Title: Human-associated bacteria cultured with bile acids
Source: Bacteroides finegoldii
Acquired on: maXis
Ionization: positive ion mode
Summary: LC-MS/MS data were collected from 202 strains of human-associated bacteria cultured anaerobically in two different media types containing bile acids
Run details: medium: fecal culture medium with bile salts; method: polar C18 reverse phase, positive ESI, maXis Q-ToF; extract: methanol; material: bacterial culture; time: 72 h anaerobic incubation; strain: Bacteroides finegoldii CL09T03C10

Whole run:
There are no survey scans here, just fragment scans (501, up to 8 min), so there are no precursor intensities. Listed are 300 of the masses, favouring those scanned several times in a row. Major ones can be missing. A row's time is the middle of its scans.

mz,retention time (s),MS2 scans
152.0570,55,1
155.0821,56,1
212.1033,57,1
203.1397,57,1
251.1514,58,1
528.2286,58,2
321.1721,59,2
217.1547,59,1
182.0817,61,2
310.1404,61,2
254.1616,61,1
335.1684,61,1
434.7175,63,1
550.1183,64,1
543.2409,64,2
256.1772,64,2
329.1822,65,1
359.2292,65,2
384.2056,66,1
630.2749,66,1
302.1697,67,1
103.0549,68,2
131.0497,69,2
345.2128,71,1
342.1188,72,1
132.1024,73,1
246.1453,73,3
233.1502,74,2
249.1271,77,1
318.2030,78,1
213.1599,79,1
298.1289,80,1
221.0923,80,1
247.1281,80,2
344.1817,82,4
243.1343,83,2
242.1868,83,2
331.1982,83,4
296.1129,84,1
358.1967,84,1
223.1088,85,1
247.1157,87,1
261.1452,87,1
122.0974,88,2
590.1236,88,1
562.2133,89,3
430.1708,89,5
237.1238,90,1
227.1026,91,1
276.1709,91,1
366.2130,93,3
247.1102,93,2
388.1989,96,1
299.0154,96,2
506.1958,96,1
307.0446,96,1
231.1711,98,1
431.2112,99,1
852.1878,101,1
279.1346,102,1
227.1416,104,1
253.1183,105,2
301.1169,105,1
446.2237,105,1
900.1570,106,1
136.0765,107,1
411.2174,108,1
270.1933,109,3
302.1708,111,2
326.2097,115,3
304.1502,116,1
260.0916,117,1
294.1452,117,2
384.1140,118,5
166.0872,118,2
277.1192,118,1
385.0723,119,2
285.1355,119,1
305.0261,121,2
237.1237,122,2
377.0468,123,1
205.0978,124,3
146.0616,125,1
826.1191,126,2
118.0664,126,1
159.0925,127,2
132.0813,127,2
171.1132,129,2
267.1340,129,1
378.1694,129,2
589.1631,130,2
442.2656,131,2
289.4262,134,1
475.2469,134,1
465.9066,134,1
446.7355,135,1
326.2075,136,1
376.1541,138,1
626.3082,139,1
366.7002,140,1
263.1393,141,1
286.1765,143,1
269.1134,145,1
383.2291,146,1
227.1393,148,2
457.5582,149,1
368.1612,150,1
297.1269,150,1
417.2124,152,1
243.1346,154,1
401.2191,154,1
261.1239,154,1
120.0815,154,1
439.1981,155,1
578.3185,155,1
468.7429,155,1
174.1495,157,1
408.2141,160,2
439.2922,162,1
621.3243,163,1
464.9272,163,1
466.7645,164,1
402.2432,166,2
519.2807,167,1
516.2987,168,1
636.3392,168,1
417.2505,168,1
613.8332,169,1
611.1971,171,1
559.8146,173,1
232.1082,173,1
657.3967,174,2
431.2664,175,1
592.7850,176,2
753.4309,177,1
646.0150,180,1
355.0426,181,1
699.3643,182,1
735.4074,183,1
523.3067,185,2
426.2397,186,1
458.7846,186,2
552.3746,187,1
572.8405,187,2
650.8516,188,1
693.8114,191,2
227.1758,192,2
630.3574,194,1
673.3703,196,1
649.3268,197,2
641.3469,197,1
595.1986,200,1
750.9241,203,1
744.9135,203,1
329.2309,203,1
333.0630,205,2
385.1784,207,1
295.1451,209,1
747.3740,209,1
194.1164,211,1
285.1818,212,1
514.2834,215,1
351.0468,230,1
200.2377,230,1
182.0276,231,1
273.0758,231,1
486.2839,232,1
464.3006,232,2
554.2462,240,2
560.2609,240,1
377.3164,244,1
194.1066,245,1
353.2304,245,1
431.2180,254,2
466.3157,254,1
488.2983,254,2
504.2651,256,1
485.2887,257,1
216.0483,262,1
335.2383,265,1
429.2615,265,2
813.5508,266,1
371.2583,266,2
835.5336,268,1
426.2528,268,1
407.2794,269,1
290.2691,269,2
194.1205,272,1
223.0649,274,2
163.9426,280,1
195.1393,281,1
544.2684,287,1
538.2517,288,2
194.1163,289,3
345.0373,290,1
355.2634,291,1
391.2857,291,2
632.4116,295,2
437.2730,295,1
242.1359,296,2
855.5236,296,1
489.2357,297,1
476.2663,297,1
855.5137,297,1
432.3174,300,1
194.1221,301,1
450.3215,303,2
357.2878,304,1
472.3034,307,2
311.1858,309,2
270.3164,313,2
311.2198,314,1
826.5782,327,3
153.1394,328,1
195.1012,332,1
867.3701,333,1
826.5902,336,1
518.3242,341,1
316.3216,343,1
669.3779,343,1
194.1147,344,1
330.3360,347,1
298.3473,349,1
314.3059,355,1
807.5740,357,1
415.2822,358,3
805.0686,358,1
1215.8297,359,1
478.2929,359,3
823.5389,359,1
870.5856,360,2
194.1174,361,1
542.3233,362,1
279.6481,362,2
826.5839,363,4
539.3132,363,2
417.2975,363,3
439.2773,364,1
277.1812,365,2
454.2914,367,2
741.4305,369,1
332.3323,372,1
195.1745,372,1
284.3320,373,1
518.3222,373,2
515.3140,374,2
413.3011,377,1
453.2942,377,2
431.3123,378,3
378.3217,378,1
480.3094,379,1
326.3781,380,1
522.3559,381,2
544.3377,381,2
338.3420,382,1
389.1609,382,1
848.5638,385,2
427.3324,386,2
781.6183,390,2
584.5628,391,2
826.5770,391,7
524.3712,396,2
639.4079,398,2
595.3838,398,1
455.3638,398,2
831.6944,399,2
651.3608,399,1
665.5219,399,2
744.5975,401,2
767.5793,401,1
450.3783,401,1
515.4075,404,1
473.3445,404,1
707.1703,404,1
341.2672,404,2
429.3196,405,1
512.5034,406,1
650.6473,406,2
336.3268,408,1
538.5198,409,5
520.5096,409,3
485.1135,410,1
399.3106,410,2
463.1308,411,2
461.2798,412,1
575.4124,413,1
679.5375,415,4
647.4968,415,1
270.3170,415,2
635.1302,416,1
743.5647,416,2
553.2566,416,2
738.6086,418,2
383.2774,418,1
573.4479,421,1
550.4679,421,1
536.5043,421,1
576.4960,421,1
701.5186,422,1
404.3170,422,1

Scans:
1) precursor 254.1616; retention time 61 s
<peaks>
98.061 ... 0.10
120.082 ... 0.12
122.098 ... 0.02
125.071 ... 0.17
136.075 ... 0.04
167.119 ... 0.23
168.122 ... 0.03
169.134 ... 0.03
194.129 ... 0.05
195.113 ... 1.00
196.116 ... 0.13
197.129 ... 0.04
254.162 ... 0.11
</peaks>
Tentatively Verpacamide A, NC(N)=NCCCC1NC(=O)C2CCCN2C1=O or a related isomer (C11H19N5O2, [M+H]+). Likely class: Carboxylic acids and derivatives.
Peaks:
  98.061: C5H8NO+
  120.082: C8H10N+
  125.071: C6H9N2O+
  167.119: C9H15N2O+ (loss of C2H5N3O)
  194.129: C10H16N3O+ (loss of CH4N2O)
  195.113: C10H15N2O2+ (loss of CH5N3)
  254.162: C11H20N5O2+ precursor

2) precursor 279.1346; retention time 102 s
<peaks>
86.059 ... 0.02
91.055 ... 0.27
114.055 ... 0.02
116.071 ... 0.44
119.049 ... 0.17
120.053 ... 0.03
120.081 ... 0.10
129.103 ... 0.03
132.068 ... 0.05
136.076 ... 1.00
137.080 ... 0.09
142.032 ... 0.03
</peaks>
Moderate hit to tyrosyl-proline, c1cc(O)ccc1CC(N)C(=O)N1CCCC1C(=O)O; C14H18N2O4 as [M+H]+. The formula is firmer than the structure. Belongs to Organic acids and derivatives > Carboxylic acids and derivatives.
Peaks:
  91.055: C7H7+
  114.055: C5H8NO2+
  116.071: C5H10NO2+
  119.049: C8H7O+
  120.081: C8H10N+
  136.076: C8H10NO+

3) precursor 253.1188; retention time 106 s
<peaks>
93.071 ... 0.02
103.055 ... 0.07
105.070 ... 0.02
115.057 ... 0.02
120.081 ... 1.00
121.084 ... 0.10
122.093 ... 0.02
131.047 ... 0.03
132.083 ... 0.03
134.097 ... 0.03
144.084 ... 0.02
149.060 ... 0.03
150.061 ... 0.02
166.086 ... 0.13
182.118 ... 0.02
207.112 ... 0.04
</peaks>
Tentatively Ser-phe, NC(CO)C(=O)NC(Cc1ccccc1)C(=O)O or a related isomer (C12H16N2O4, [M+H]+). Likely class: Carboxylic acids and derivatives.
Peaks:
  103.055: C8H7+
  120.081: C8H10N+

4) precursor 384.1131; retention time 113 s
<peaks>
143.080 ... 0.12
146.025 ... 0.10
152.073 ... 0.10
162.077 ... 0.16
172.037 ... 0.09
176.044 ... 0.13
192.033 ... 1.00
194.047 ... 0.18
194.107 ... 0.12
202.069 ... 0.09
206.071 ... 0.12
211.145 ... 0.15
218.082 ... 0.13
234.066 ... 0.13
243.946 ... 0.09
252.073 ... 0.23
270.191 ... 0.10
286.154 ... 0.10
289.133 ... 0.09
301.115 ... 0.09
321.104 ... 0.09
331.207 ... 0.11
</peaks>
Likely S-N6-succinyladenosine, O=C(O)CC(Nc1ncnc2c1ncn2C1OC(CO)C(O)C1O)C(=O)O (C14H17N5O8, [M+H]+). This scan alone may not settle the call.
Structure candidates for C14H17N5O8 [M+H]+, most likely first:
  0.75 S-N6-succinyladenosine, O=C(O)CC(Nc1ncnc2c1ncn2C1OC(CO)C(O)C1O)C(=O)O
  0.25 not listed
Peaks:
  162.077: C6H12NO4+
  172.037: C5H6N3O4+
  194.107: C10H14N2O2+•
  202.069: C3H12N3O7+
  218.082: C12H12NO3+
  252.073: C8H14NO8+
  301.115: C11H17N4O6+ (loss of C3HNO2)

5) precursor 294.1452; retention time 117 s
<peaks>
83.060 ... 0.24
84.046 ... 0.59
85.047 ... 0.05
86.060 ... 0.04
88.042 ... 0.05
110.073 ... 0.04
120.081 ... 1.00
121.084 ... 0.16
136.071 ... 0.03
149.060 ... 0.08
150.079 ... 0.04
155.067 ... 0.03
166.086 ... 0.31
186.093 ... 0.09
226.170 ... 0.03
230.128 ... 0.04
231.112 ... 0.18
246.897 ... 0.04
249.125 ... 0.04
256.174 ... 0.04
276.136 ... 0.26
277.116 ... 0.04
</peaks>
[M+H]+ of C14H19N3O4; probably Gln-Phe, NC(=O)CCC(N)C(=O)NC(Cc1ccccc1)C(=O)O or a near isomer. Likely class: Carboxylic acids and derivatives.
Peaks:
  83.060: C4H7N2+
  84.046: C4H6NO+
  86.060: C4H8NO+
  120.081: C8H10N+
  149.060: C9H9O2+
  166.086: C9H12NO2+
  186.093: C12H12NO+
  276.136: C14H18N3O3+ (loss of H2O)

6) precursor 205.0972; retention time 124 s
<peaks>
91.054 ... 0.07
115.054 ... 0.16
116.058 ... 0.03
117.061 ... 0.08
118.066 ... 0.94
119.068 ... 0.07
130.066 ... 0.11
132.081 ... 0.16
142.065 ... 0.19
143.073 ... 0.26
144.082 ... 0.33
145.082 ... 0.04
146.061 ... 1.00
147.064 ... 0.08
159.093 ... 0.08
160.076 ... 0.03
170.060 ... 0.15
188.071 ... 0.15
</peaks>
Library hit: Tryptophan; C11H12N2O2; [M+H]+; c1ccc2c(CC(N)C(=O)O)c[nH]c2c1. Belongs to Organoheterocyclic compounds > Indoles and derivatives.
Peaks:
  91.054: C7H7+
  115.054: C9H7+ (loss of C2H6N2O2)
  118.066: C8H8N+ (piece *c1c[nH]c2ccccc12)
  130.066: C9H8N+ indolylmethyl (quinolinium)
  132.081: C9H10N+ (piece *Cc1c[nH]c2ccccc12)
  142.065: C10H8N+ (loss of CH5NO2)
  143.073: C10H9N+•
  144.082: C10H10N+ (loss of CH3NO2)
  146.061: C9H8NO+ (loss of C2H5NO)
  159.093: C10H11N2+ tryptophan immonium
  170.060: C11H8NO+ (loss of H2O + NH3)
  188.071: C11H10NO2+ (loss of NH3)

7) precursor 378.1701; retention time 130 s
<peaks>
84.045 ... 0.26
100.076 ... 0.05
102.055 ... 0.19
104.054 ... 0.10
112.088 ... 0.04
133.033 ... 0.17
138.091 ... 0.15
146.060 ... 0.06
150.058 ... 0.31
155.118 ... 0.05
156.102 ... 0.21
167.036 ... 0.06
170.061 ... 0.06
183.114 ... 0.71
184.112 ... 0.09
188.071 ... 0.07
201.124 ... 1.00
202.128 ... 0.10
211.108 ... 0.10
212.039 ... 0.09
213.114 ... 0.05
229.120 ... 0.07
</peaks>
Tentatively Glu-Val-Met, CSCCC(NC(=O)C(NC(=O)C(N)CCC(=O)O)C(C)C)C(=O)O or a related isomer (C15H27N3O6S, [M+H]+).
Peaks:
  84.045: C4H6NO+
  100.076: C5H10NO+
  102.055: C4H8NO2+
  112.088: C5H10N3+
  133.033: C5H9O2S+
  146.060: C9H8NO+
  155.118: C8H15N2O+
  170.061: C11H8NO+
  183.114: C9H15N2O2+
  184.112: C13H14N+
  188.071: C11H10NO2+
  201.124: C9H17N2O3+
  213.114: C11H17O4+
  229.120: C10H17N2O4+

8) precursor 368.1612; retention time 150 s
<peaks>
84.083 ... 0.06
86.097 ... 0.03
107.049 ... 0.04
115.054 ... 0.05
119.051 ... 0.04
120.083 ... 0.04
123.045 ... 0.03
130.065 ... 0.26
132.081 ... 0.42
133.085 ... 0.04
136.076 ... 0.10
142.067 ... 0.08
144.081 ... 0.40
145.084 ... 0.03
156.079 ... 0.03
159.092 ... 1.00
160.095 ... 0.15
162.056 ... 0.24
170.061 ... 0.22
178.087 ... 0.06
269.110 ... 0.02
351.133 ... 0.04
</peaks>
Tentatively Tryptophyltyrosine, NC(Cc1c[nH]c2ccccc12)C(=O)NC(Cc1ccc(O)cc1)C(=O)O or a related isomer (C20H21N3O4, [M+H]+).
Peaks:
  130.065: C9H8N+
  132.081: C9H10N+
  136.076: C8H10NO+
  144.081: C10H10N+
  159.092: C10H11N2+
  162.056: C9H8NO2+
  170.061: C11H8NO+
  178.087: C10H12NO2+

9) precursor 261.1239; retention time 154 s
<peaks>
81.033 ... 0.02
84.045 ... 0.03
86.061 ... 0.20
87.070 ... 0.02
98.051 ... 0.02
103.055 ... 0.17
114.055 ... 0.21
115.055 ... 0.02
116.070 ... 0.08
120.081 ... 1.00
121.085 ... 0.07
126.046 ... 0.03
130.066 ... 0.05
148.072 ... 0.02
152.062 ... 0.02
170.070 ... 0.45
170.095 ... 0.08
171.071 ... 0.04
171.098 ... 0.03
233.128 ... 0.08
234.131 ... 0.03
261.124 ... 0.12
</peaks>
C14H16N2O3, [M+H]+: cyclo(Phe-4-Hyp) or an isomer (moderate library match). O=C1NC(Cc2ccccc2)C(=O)N2CC(O)CC12.
Peaks:
  103.055: C8H7+
  114.055: C5H8NO2+
  120.081: C8H10N+
  170.070: C7H10N2O3+•
  233.128: C13H17N2O2+ (loss of CO)
  261.124: C14H17N2O3+ precursor

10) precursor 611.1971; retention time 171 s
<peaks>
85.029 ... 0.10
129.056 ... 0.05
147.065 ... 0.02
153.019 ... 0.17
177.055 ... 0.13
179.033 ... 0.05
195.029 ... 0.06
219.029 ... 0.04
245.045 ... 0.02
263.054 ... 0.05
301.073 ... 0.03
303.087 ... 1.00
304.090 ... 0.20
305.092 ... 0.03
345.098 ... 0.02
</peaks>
Tentatively Hesperidin, COc1ccc(C2CC(=O)c3c(O)cc(OC4OC(COC5OC(C)C(O)C(O)C5O)C(O)C(O)C4O)cc3O2)cc1O or a related isomer (C28H34O15, [M+H]+). Likely class: Flavonoids.
Peaks:
  85.029: C4H5O2+
  129.056: C6H9O3+
  153.019: C7H5O4+
  177.055: C10H9O3+
  195.029: C9H7O5+
  303.087: C16H15O6+

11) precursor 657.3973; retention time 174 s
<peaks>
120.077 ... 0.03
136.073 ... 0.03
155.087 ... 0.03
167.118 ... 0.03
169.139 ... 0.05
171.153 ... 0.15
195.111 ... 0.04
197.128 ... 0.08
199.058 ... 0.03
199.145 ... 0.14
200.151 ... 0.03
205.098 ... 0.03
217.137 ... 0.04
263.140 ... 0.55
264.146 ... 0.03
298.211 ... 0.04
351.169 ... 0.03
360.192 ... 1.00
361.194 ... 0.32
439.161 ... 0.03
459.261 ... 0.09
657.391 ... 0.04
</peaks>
Tentatively CC(C)C(N)C(=O)NC(C(=O)NC(C(=O)N1CCCC1C(=O)N1CCCC1C(=O)NC(Cc1ccccc1)C(=O)O)C(C)C)C(C)C or a related isomer (C34H52N6O7, [M+H]+). Likely class: Polypeptides.
Peaks:
  199.145: C10H19N2O2+
  263.140: C14H19N2O3+
  459.261: C24H35N4O5+

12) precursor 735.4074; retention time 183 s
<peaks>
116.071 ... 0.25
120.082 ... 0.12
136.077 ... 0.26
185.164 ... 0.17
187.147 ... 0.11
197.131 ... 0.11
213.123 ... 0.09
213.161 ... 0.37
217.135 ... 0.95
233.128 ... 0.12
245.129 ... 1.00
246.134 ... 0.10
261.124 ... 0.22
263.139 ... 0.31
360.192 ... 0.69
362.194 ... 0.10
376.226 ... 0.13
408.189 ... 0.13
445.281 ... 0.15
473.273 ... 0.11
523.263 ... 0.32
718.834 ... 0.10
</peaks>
Tentatively CC(C)CC(N)C(=O)NC(C(=O)NC(Cc1ccc(O)cc1)C(=O)N1CCCC1C(=O)NC(Cc1ccccc1)C(=O)N1CCCC1C(=O)O)C(C)C or a related isomer (C39H54N6O8, [M+H]+). Likely class: Polypeptides.
Structure candidates for C39H54N6O8 [M+H]+, most likely first:
  0.38 CC(C)CC(N)C(=O)NC(C(=O)NC(Cc1ccc(O)cc1)C(=O)N1CCCC1C(=O)NC(Cc1ccccc1)C(=O)N1CCCC1C(=O)O)C(C)C
  0.03 CCC(C)C(NC(=O)C(N)C(C)C)C(=O)NC(Cc1ccc(O)cc1)C(=O)N1CCCC1C(=O)NC(Cc1ccccc1)C(=O)N1CCCC1C(=O)O (in silico)
  0.59 not listed
Peaks:
  116.071: C5H10NO2+
  136.077: C8H10NO+
  213.161: C11H21N2O2+
  217.135: C13H17N2O+
  245.129: C14H17N2O2+
  261.124: C14H17N2O3+
  360.192: C19H26N3O4+
  408.189: C18H26N5O6+

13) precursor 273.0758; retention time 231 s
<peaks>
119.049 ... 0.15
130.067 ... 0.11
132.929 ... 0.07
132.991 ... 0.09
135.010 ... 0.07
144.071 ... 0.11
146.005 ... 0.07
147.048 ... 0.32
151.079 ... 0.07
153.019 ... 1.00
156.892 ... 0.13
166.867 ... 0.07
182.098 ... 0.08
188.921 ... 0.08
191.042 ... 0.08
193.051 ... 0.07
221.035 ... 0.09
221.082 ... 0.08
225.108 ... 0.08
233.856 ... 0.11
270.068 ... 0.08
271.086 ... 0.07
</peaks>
Tentatively naringenin, O=C1CC(c2ccc(O)cc2)Oc2cc(O)cc(O)c21 or a related isomer (C15H12O5, [M+H]+).
Structure candidates for C15H12O5 [M+H]+, most likely first:
  0.10 naringenin, O=C1CC(c2ccc(O)cc2)Oc2cc(O)cc(O)c21
  0.07 Naringenin chalcone, O=C(C=Cc1ccc(O)cc1)c1c(O)cc(O)cc1O
  0.83 not listed
Peaks:
  153.019: C7H5O4+
  193.051: C10H9O4+ (loss of C5H4O)

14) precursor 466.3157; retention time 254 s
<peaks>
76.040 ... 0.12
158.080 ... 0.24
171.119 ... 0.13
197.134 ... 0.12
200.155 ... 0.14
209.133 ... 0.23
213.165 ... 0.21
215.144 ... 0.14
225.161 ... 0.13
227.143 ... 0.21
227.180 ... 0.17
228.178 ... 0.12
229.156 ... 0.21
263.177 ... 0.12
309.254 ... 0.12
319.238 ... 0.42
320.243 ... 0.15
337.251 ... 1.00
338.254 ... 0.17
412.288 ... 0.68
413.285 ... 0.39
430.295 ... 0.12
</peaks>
Likely glycocholic acid, CC(CCC(=O)NCC(=O)O)C1CCC2C3C(O)CC4CC(O)CCC4(C)C3CC(O)C12C (C26H43NO6, [M+H]+).

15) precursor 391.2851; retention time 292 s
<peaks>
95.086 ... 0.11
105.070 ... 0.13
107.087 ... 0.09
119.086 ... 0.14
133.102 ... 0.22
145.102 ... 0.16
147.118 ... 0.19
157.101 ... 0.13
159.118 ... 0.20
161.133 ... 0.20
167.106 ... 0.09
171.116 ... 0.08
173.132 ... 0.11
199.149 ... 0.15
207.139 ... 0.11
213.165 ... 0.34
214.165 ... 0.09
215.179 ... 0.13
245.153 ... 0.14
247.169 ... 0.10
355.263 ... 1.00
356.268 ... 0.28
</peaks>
Putatively cholic acid (C24H40O5, [M+H-H2O]+): CC(CCC(=O)O)C1CCC2C3C(O)CC4CC(O)CCC4(C)C3CC(O)C12C Could also be CC(CCC(=O)O)C1CCC2(O)C3C(O)CC4CC(O)CCC4(C)C3CCC12C. Class: Lipids and lipid-like molecules / Steroids and steroid derivatives.
Peaks:
  105.070: C8H9+
  107.087: C8H11+
  119.086: C9H11+
  133.102: C10H13+
  145.102: C11H13+
  147.118: C11H15+
  157.101: C12H13+
  159.118: C12H15+
  161.133: C12H17+
  199.149: C15H19+
  207.139: C13H19O2+
  213.165: C16H21+
  247.169: C16H23O2+
  355.263: C24H35O2+ (loss of 2 H2O)

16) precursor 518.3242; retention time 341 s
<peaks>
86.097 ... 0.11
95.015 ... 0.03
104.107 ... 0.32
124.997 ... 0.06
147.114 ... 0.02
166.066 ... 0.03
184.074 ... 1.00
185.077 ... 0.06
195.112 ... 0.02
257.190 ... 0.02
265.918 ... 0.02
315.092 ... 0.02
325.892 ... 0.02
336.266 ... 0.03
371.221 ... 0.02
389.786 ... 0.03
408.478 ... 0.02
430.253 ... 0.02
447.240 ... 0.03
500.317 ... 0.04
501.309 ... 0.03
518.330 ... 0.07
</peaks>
Fragments are those of a lysophosphatidylcholine. Mass fits LPC 18:3, C26H48NO7P, as [M+H]+.
Peaks:
  86.097: C5H12N+
  104.107: C5H14NO+
  184.074: C5H15NO4P+
  518.330: C26H49NO7P+ precursor

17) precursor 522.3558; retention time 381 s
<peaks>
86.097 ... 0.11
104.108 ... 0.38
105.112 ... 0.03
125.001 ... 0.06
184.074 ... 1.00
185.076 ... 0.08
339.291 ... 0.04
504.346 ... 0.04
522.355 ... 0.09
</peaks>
Level 3: LPC 18:1 | C26H52NO7P | [M+H]+.
Peaks:
  86.097: C5H12N+
  104.108: C5H14NO+
  125.001: C2H6O4P+
  184.074: C5H15NO4P+
  339.291: C21H39O3+
  522.355: C26H53NO7P+ precursor

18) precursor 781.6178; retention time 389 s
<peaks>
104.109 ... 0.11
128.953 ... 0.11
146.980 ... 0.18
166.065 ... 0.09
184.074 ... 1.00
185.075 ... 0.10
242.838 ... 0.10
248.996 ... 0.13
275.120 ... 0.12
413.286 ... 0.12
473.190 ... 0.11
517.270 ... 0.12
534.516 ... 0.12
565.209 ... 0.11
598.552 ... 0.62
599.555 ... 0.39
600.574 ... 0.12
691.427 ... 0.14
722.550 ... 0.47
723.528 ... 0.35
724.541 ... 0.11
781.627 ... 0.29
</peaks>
A weak lead: SM 40:4;O2, C45H85N2O6P, [M+H]+. This scan alone may not settle the call.
Peaks:
  166.065: C12H8N+
  184.074: C5H15NO4P+
  413.286: C30H37O+
  600.574: C40H74NO2+
  722.550: C42H77NO6P+ (loss of C3H9N)
  781.627: C45H86N2O6P+ precursor

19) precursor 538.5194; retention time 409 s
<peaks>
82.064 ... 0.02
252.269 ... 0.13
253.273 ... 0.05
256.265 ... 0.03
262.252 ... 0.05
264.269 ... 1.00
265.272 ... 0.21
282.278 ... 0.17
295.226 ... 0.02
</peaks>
Lipid Cer 18:1;O2/16:0 (C34H67NO3, [M+H]+), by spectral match.
Peaks:
  252.269: C17H34N+
  256.265: C16H34NO+
  264.269: C18H34N+

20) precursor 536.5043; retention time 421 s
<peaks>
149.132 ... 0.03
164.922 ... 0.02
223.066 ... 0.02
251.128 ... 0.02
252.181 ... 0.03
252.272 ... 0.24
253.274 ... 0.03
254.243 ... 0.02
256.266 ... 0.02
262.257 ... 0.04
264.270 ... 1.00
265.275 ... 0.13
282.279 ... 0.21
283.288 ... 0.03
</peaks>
ceramide; Cer 18:1;O2/16:1; C34H65NO3; [M+H]+.
Peaks:
  264.270: C18H34N+

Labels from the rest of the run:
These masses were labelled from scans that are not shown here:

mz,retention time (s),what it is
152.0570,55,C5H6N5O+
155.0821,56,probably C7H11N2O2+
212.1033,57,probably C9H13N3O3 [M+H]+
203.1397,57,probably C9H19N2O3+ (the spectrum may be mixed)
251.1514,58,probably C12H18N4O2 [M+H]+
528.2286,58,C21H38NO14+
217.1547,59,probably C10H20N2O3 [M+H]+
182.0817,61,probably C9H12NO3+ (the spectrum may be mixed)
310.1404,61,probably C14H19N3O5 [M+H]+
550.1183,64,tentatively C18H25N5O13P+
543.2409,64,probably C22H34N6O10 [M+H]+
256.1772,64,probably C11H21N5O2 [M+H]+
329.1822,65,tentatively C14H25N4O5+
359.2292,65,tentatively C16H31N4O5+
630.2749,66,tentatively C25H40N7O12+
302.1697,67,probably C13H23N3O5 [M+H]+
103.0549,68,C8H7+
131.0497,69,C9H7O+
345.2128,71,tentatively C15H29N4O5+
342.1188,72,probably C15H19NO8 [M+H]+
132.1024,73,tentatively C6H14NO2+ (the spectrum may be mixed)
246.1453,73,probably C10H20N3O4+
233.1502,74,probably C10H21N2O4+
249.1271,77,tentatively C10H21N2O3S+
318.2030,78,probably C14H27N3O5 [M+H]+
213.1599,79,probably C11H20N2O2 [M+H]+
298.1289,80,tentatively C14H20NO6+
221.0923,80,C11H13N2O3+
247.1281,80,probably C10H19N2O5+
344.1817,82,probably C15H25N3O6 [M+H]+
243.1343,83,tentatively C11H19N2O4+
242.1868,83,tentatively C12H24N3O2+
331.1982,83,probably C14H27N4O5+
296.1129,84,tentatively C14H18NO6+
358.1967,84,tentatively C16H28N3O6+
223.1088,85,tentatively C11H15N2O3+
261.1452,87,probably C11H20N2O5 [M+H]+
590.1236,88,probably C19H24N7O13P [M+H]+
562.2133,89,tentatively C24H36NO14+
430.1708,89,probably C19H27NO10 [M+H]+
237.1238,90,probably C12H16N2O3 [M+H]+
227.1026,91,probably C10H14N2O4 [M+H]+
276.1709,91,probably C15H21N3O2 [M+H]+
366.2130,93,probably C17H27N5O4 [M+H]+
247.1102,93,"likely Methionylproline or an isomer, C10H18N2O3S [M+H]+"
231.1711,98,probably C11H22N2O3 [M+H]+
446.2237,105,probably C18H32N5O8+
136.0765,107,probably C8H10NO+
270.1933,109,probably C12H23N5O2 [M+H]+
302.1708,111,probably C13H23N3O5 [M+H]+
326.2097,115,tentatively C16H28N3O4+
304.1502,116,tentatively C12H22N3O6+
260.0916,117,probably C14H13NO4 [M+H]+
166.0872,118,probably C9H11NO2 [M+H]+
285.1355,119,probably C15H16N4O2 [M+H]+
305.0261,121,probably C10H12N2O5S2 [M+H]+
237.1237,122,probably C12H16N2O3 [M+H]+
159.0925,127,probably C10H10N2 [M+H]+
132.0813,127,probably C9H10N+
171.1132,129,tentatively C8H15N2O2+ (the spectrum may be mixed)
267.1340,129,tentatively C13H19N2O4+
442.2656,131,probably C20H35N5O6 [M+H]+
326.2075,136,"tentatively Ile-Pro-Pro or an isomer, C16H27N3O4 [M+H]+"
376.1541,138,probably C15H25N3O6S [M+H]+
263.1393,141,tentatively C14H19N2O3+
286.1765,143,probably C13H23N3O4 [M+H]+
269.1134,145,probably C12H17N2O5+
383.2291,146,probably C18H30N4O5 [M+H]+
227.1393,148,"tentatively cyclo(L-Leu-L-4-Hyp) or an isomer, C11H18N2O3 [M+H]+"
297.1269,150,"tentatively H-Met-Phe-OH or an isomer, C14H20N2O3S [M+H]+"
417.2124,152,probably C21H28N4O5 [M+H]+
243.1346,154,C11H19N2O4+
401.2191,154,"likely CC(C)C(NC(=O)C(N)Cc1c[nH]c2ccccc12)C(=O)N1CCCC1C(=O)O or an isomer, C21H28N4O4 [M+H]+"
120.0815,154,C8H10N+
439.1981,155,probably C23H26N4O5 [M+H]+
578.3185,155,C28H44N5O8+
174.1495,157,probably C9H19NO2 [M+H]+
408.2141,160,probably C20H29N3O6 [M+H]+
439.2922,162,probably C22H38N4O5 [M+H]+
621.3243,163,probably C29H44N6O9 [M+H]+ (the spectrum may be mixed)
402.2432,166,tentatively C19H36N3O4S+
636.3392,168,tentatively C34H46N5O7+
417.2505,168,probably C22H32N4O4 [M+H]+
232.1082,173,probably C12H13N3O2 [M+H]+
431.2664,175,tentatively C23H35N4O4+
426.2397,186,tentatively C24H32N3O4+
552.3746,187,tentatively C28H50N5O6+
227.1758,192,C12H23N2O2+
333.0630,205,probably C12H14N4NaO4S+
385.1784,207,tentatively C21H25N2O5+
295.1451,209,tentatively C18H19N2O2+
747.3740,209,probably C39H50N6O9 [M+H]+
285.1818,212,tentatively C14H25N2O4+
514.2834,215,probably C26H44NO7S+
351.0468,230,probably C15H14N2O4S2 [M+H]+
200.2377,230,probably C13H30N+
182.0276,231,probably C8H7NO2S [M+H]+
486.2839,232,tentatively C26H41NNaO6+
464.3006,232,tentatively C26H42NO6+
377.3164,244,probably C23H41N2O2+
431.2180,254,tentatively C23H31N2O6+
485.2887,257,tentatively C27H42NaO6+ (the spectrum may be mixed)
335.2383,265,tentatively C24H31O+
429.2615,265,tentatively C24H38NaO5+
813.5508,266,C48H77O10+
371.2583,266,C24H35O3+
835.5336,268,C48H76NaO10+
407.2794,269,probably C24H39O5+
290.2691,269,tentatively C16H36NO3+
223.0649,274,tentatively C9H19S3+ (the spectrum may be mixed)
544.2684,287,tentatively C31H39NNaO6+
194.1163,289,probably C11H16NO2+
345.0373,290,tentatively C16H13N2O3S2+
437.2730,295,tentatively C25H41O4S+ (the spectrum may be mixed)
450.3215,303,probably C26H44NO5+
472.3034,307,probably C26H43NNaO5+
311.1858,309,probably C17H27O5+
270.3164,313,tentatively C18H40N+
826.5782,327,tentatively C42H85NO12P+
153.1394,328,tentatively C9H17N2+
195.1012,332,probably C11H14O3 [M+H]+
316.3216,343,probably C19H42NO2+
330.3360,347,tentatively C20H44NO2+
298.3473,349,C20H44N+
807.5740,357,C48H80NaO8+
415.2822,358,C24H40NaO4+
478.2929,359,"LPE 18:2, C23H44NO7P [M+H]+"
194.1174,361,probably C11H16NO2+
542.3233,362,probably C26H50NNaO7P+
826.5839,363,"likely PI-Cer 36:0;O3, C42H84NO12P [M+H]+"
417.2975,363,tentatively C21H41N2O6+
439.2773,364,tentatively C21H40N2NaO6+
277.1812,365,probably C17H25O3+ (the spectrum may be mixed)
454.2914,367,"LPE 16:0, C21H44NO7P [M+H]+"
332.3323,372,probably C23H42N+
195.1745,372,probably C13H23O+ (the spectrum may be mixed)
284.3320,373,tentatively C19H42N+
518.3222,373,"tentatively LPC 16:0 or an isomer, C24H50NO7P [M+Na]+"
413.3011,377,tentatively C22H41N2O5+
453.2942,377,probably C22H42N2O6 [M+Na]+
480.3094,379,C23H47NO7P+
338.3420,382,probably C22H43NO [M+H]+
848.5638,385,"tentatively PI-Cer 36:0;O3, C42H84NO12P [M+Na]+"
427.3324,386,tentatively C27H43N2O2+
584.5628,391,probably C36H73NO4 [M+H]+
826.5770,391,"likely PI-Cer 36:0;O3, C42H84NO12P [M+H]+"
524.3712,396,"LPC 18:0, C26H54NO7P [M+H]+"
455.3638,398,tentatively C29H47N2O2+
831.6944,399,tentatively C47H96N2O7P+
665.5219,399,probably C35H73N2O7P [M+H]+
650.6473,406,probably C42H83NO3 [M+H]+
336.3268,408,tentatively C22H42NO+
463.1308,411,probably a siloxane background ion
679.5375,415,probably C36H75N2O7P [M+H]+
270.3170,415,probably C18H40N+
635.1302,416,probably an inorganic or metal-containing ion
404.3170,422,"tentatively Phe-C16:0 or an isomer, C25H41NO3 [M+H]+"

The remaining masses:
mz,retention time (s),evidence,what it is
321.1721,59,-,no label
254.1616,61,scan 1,"tentatively Verpacamide A or an isomer, C11H19N5O2 [M+H]+"
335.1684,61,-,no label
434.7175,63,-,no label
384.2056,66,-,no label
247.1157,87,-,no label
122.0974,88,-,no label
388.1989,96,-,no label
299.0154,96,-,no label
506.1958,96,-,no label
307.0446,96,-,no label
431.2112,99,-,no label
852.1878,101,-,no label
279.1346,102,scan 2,"tentatively tyrosyl-proline or an isomer, C14H18N2O4 [M+H]+"
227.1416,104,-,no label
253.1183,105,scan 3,"tentatively Ser-phe or an isomer, C12H16N2O4 [M+H]+"
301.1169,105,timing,probably [M+Na]+ of the molecule that gives 279.1346 (tentatively tyrosyl-proline or an isomer)
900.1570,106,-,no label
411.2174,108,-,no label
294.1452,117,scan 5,"likely Gln-Phe or an isomer, C14H19N3O4 [M+H]+"
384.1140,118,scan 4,"likely S-N6-succinyladenosine, C14H17N5O8 [M+H]+"
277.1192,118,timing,probably [M+H-NH3]+ of the molecule that gives 294.1452 (likely Gln-Phe or an isomer)
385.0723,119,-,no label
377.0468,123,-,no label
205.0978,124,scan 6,"putatively Tryptophan, C11H12N2O2 [M+H]+"
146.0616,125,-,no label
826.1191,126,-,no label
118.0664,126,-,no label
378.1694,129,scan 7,"tentatively Glu-Val-Met or an isomer, C15H27N3O6S [M+H]+"
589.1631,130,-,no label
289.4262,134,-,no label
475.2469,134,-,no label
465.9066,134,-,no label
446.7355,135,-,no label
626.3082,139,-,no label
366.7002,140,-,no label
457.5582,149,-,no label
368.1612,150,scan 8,"tentatively Tryptophyltyrosine or an isomer, C20H21N3O4 [M+H]+"
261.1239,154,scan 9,"tentatively cyclo(Phe-4-Hyp) or an isomer, C14H16N2O3 [M+H]+"
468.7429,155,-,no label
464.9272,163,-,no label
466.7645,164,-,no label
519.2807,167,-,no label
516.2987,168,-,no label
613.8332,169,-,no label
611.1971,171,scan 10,"tentatively Hesperidin or an isomer, C28H34O15 [M+H]+"
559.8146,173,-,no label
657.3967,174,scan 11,"tentatively CC(C)C(N)C(=O)NC(C(=O)NC(C(=O)N1CCCC1C(=O)N1CCCC1C(=O)NC(Cc1ccccc1)C(=O)O)C(C)C)C(C)C or an isomer, C34H52N6O7 [M+H]+"
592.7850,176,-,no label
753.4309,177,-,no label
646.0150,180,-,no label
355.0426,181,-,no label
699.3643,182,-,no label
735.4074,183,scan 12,"tentatively CC(C)CC(N)C(=O)NC(C(=O)NC(Cc1ccc(O)cc1)C(=O)N1CCCC1C(=O)NC(Cc1ccccc1)C(=O)N1CCCC1C(=O)O)C(C)C or an isomer, C39H54N6O8 [M+H]+"
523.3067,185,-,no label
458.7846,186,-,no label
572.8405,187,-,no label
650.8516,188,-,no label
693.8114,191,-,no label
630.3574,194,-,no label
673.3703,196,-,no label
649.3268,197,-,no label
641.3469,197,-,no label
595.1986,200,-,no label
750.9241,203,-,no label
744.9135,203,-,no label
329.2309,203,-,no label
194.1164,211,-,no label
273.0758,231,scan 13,"tentatively naringenin or an isomer, C15H12O5 [M+H]+"
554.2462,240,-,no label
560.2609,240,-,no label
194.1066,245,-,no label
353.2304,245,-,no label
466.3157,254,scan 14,"likely glycocholic acid, C26H43NO6 [M+H]+"
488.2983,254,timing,probably [M+Na]+ of the molecule that gives 466.3157 (likely glycocholic acid)
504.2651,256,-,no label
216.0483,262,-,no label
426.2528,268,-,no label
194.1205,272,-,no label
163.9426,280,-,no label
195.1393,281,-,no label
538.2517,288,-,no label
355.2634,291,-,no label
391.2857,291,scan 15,"putatively cholic acid or an isomer, C24H40O5 [M+H-H2O]+"
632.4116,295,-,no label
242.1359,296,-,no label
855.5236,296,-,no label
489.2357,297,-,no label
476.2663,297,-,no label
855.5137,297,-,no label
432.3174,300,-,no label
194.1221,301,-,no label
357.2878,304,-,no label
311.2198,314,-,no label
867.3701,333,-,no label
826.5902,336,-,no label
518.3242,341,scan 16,"LPC 18:3, C26H48NO7P [M+H]+"
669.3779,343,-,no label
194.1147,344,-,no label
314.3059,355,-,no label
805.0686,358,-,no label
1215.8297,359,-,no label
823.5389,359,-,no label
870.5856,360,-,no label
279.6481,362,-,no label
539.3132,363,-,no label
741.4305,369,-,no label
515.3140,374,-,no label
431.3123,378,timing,probably [M+H]+ of the molecule that gives 453.2942 (C22H42N2O6)
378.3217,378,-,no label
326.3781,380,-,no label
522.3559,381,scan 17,"LPC 18:1, C26H52NO7P [M+H]+"
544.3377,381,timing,probably [M+Na]+ of the molecule that gives 522.3559 (LPC 18:1)
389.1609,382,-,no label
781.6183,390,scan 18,"tentatively SM 40:4;O2, C45H85N2O6P [M+H]+"
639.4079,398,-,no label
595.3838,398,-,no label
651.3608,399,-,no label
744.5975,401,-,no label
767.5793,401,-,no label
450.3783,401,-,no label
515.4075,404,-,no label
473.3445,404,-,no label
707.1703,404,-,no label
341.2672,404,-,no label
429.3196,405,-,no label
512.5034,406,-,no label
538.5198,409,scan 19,"putatively Cer 18:1;O2/16:0, C34H67NO3 [M+H]+"
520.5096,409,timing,probably [M+H-H2O]+ of the molecule that gives 538.5198 (putatively Cer 18:1;O2/16:0)
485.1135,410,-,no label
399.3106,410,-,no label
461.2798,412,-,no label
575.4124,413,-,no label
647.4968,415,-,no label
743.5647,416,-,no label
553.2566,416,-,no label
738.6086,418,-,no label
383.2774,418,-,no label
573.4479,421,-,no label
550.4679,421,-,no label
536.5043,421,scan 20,"Cer 18:1;O2/16:1, C34H65NO3 [M+H]+"
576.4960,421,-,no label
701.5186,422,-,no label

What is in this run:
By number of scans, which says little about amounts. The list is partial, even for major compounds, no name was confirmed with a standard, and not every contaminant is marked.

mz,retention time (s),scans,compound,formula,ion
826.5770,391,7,likely PI-Cer 36:0;O3,C42H84NO12P,[M+H]+
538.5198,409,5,putatively Cer 18:1;O2/16:0,C34H67NO3,[M+H]+
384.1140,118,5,likely S-N6-succinyladenosine,C14H17N5O8,[M+H]+
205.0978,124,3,putatively Tryptophan,C11H12N2O2,[M+H]+
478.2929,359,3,LPE 18:2,C23H44NO7P,[M+H]+
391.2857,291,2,putatively cholic acid or an isomer,C24H40O5,[M+H-H2O]+
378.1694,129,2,tentatively Glu-Val-Met or an isomer,C15H27N3O6S,[M+H]+
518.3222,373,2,tentatively LPC 16:0 or an isomer,C24H50NO7P,[M+Na]+
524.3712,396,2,LPC 18:0,C26H54NO7P,[M+H]+
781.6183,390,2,tentatively SM 40:4;O2,C45H85N2O6P,[M+H]+
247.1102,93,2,likely Methionylproline or an isomer,C10H18N2O3S,[M+H]+
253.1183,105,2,tentatively Ser-phe or an isomer,C12H16N2O4,[M+H]+
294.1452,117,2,likely Gln-Phe or an isomer,C14H19N3O4,[M+H]+
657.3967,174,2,tentatively CC(C)C(N)C(=O)NC(C(=O)NC(C(=O)N1CCCC1C(=O)N1CCCC1C(=O)NC(Cc1ccccc1)C(=O)O)C(C)C)C(C)C or an isomer,C34H52N6O7,[M+H]+
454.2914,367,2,LPE 16:0,C21H44NO7P,[M+H]+
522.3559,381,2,LPC 18:1,C26H52NO7P,[M+H]+
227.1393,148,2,tentatively cyclo(L-Leu-L-4-Hyp) or an isomer,C11H18N2O3,[M+H]+
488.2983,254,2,likely glycocholic acid,C26H43NO6,probably [M+Na]+
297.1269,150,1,tentatively H-Met-Phe-OH or an isomer,C14H20N2O3S,[M+H]+
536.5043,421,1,Cer 18:1;O2/16:1,C34H65NO3,[M+H]+
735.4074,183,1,tentatively CC(C)CC(N)C(=O)NC(C(=O)NC(Cc1ccc(O)cc1)C(=O)N1CCCC1C(=O)NC(Cc1ccccc1)C(=O)N1CCCC1C(=O)O)C(C)C or an isomer,C39H54N6O8,[M+H]+
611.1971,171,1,tentatively Hesperidin or an isomer,C28H34O15,[M+H]+
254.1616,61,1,tentatively Verpacamide A or an isomer,C11H19N5O2,[M+H]+
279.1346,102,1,tentatively tyrosyl-proline or an isomer,C14H18N2O4,[M+H]+
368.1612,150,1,tentatively Tryptophyltyrosine or an isomer,C20H21N3O4,[M+H]+
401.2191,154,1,likely CC(C)C(NC(=O)C(N)Cc1c[nH]c2ccccc12)C(=O)N1CCCC1C(=O)O or an isomer,C21H28N4O4,[M+H]+
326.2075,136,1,tentatively Ile-Pro-Pro or an isomer,C16H27N3O4,[M+H]+
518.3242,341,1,LPC 18:3,C26H48NO7P,[M+H]+
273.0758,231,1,tentatively naringenin or an isomer,C15H12O5,[M+H]+
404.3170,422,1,tentatively Phe-C16:0 or an isomer,C25H41NO3,[M+H]+
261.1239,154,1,tentatively cyclo(Phe-4-Hyp) or an isomer,C14H16N2O3,[M+H]+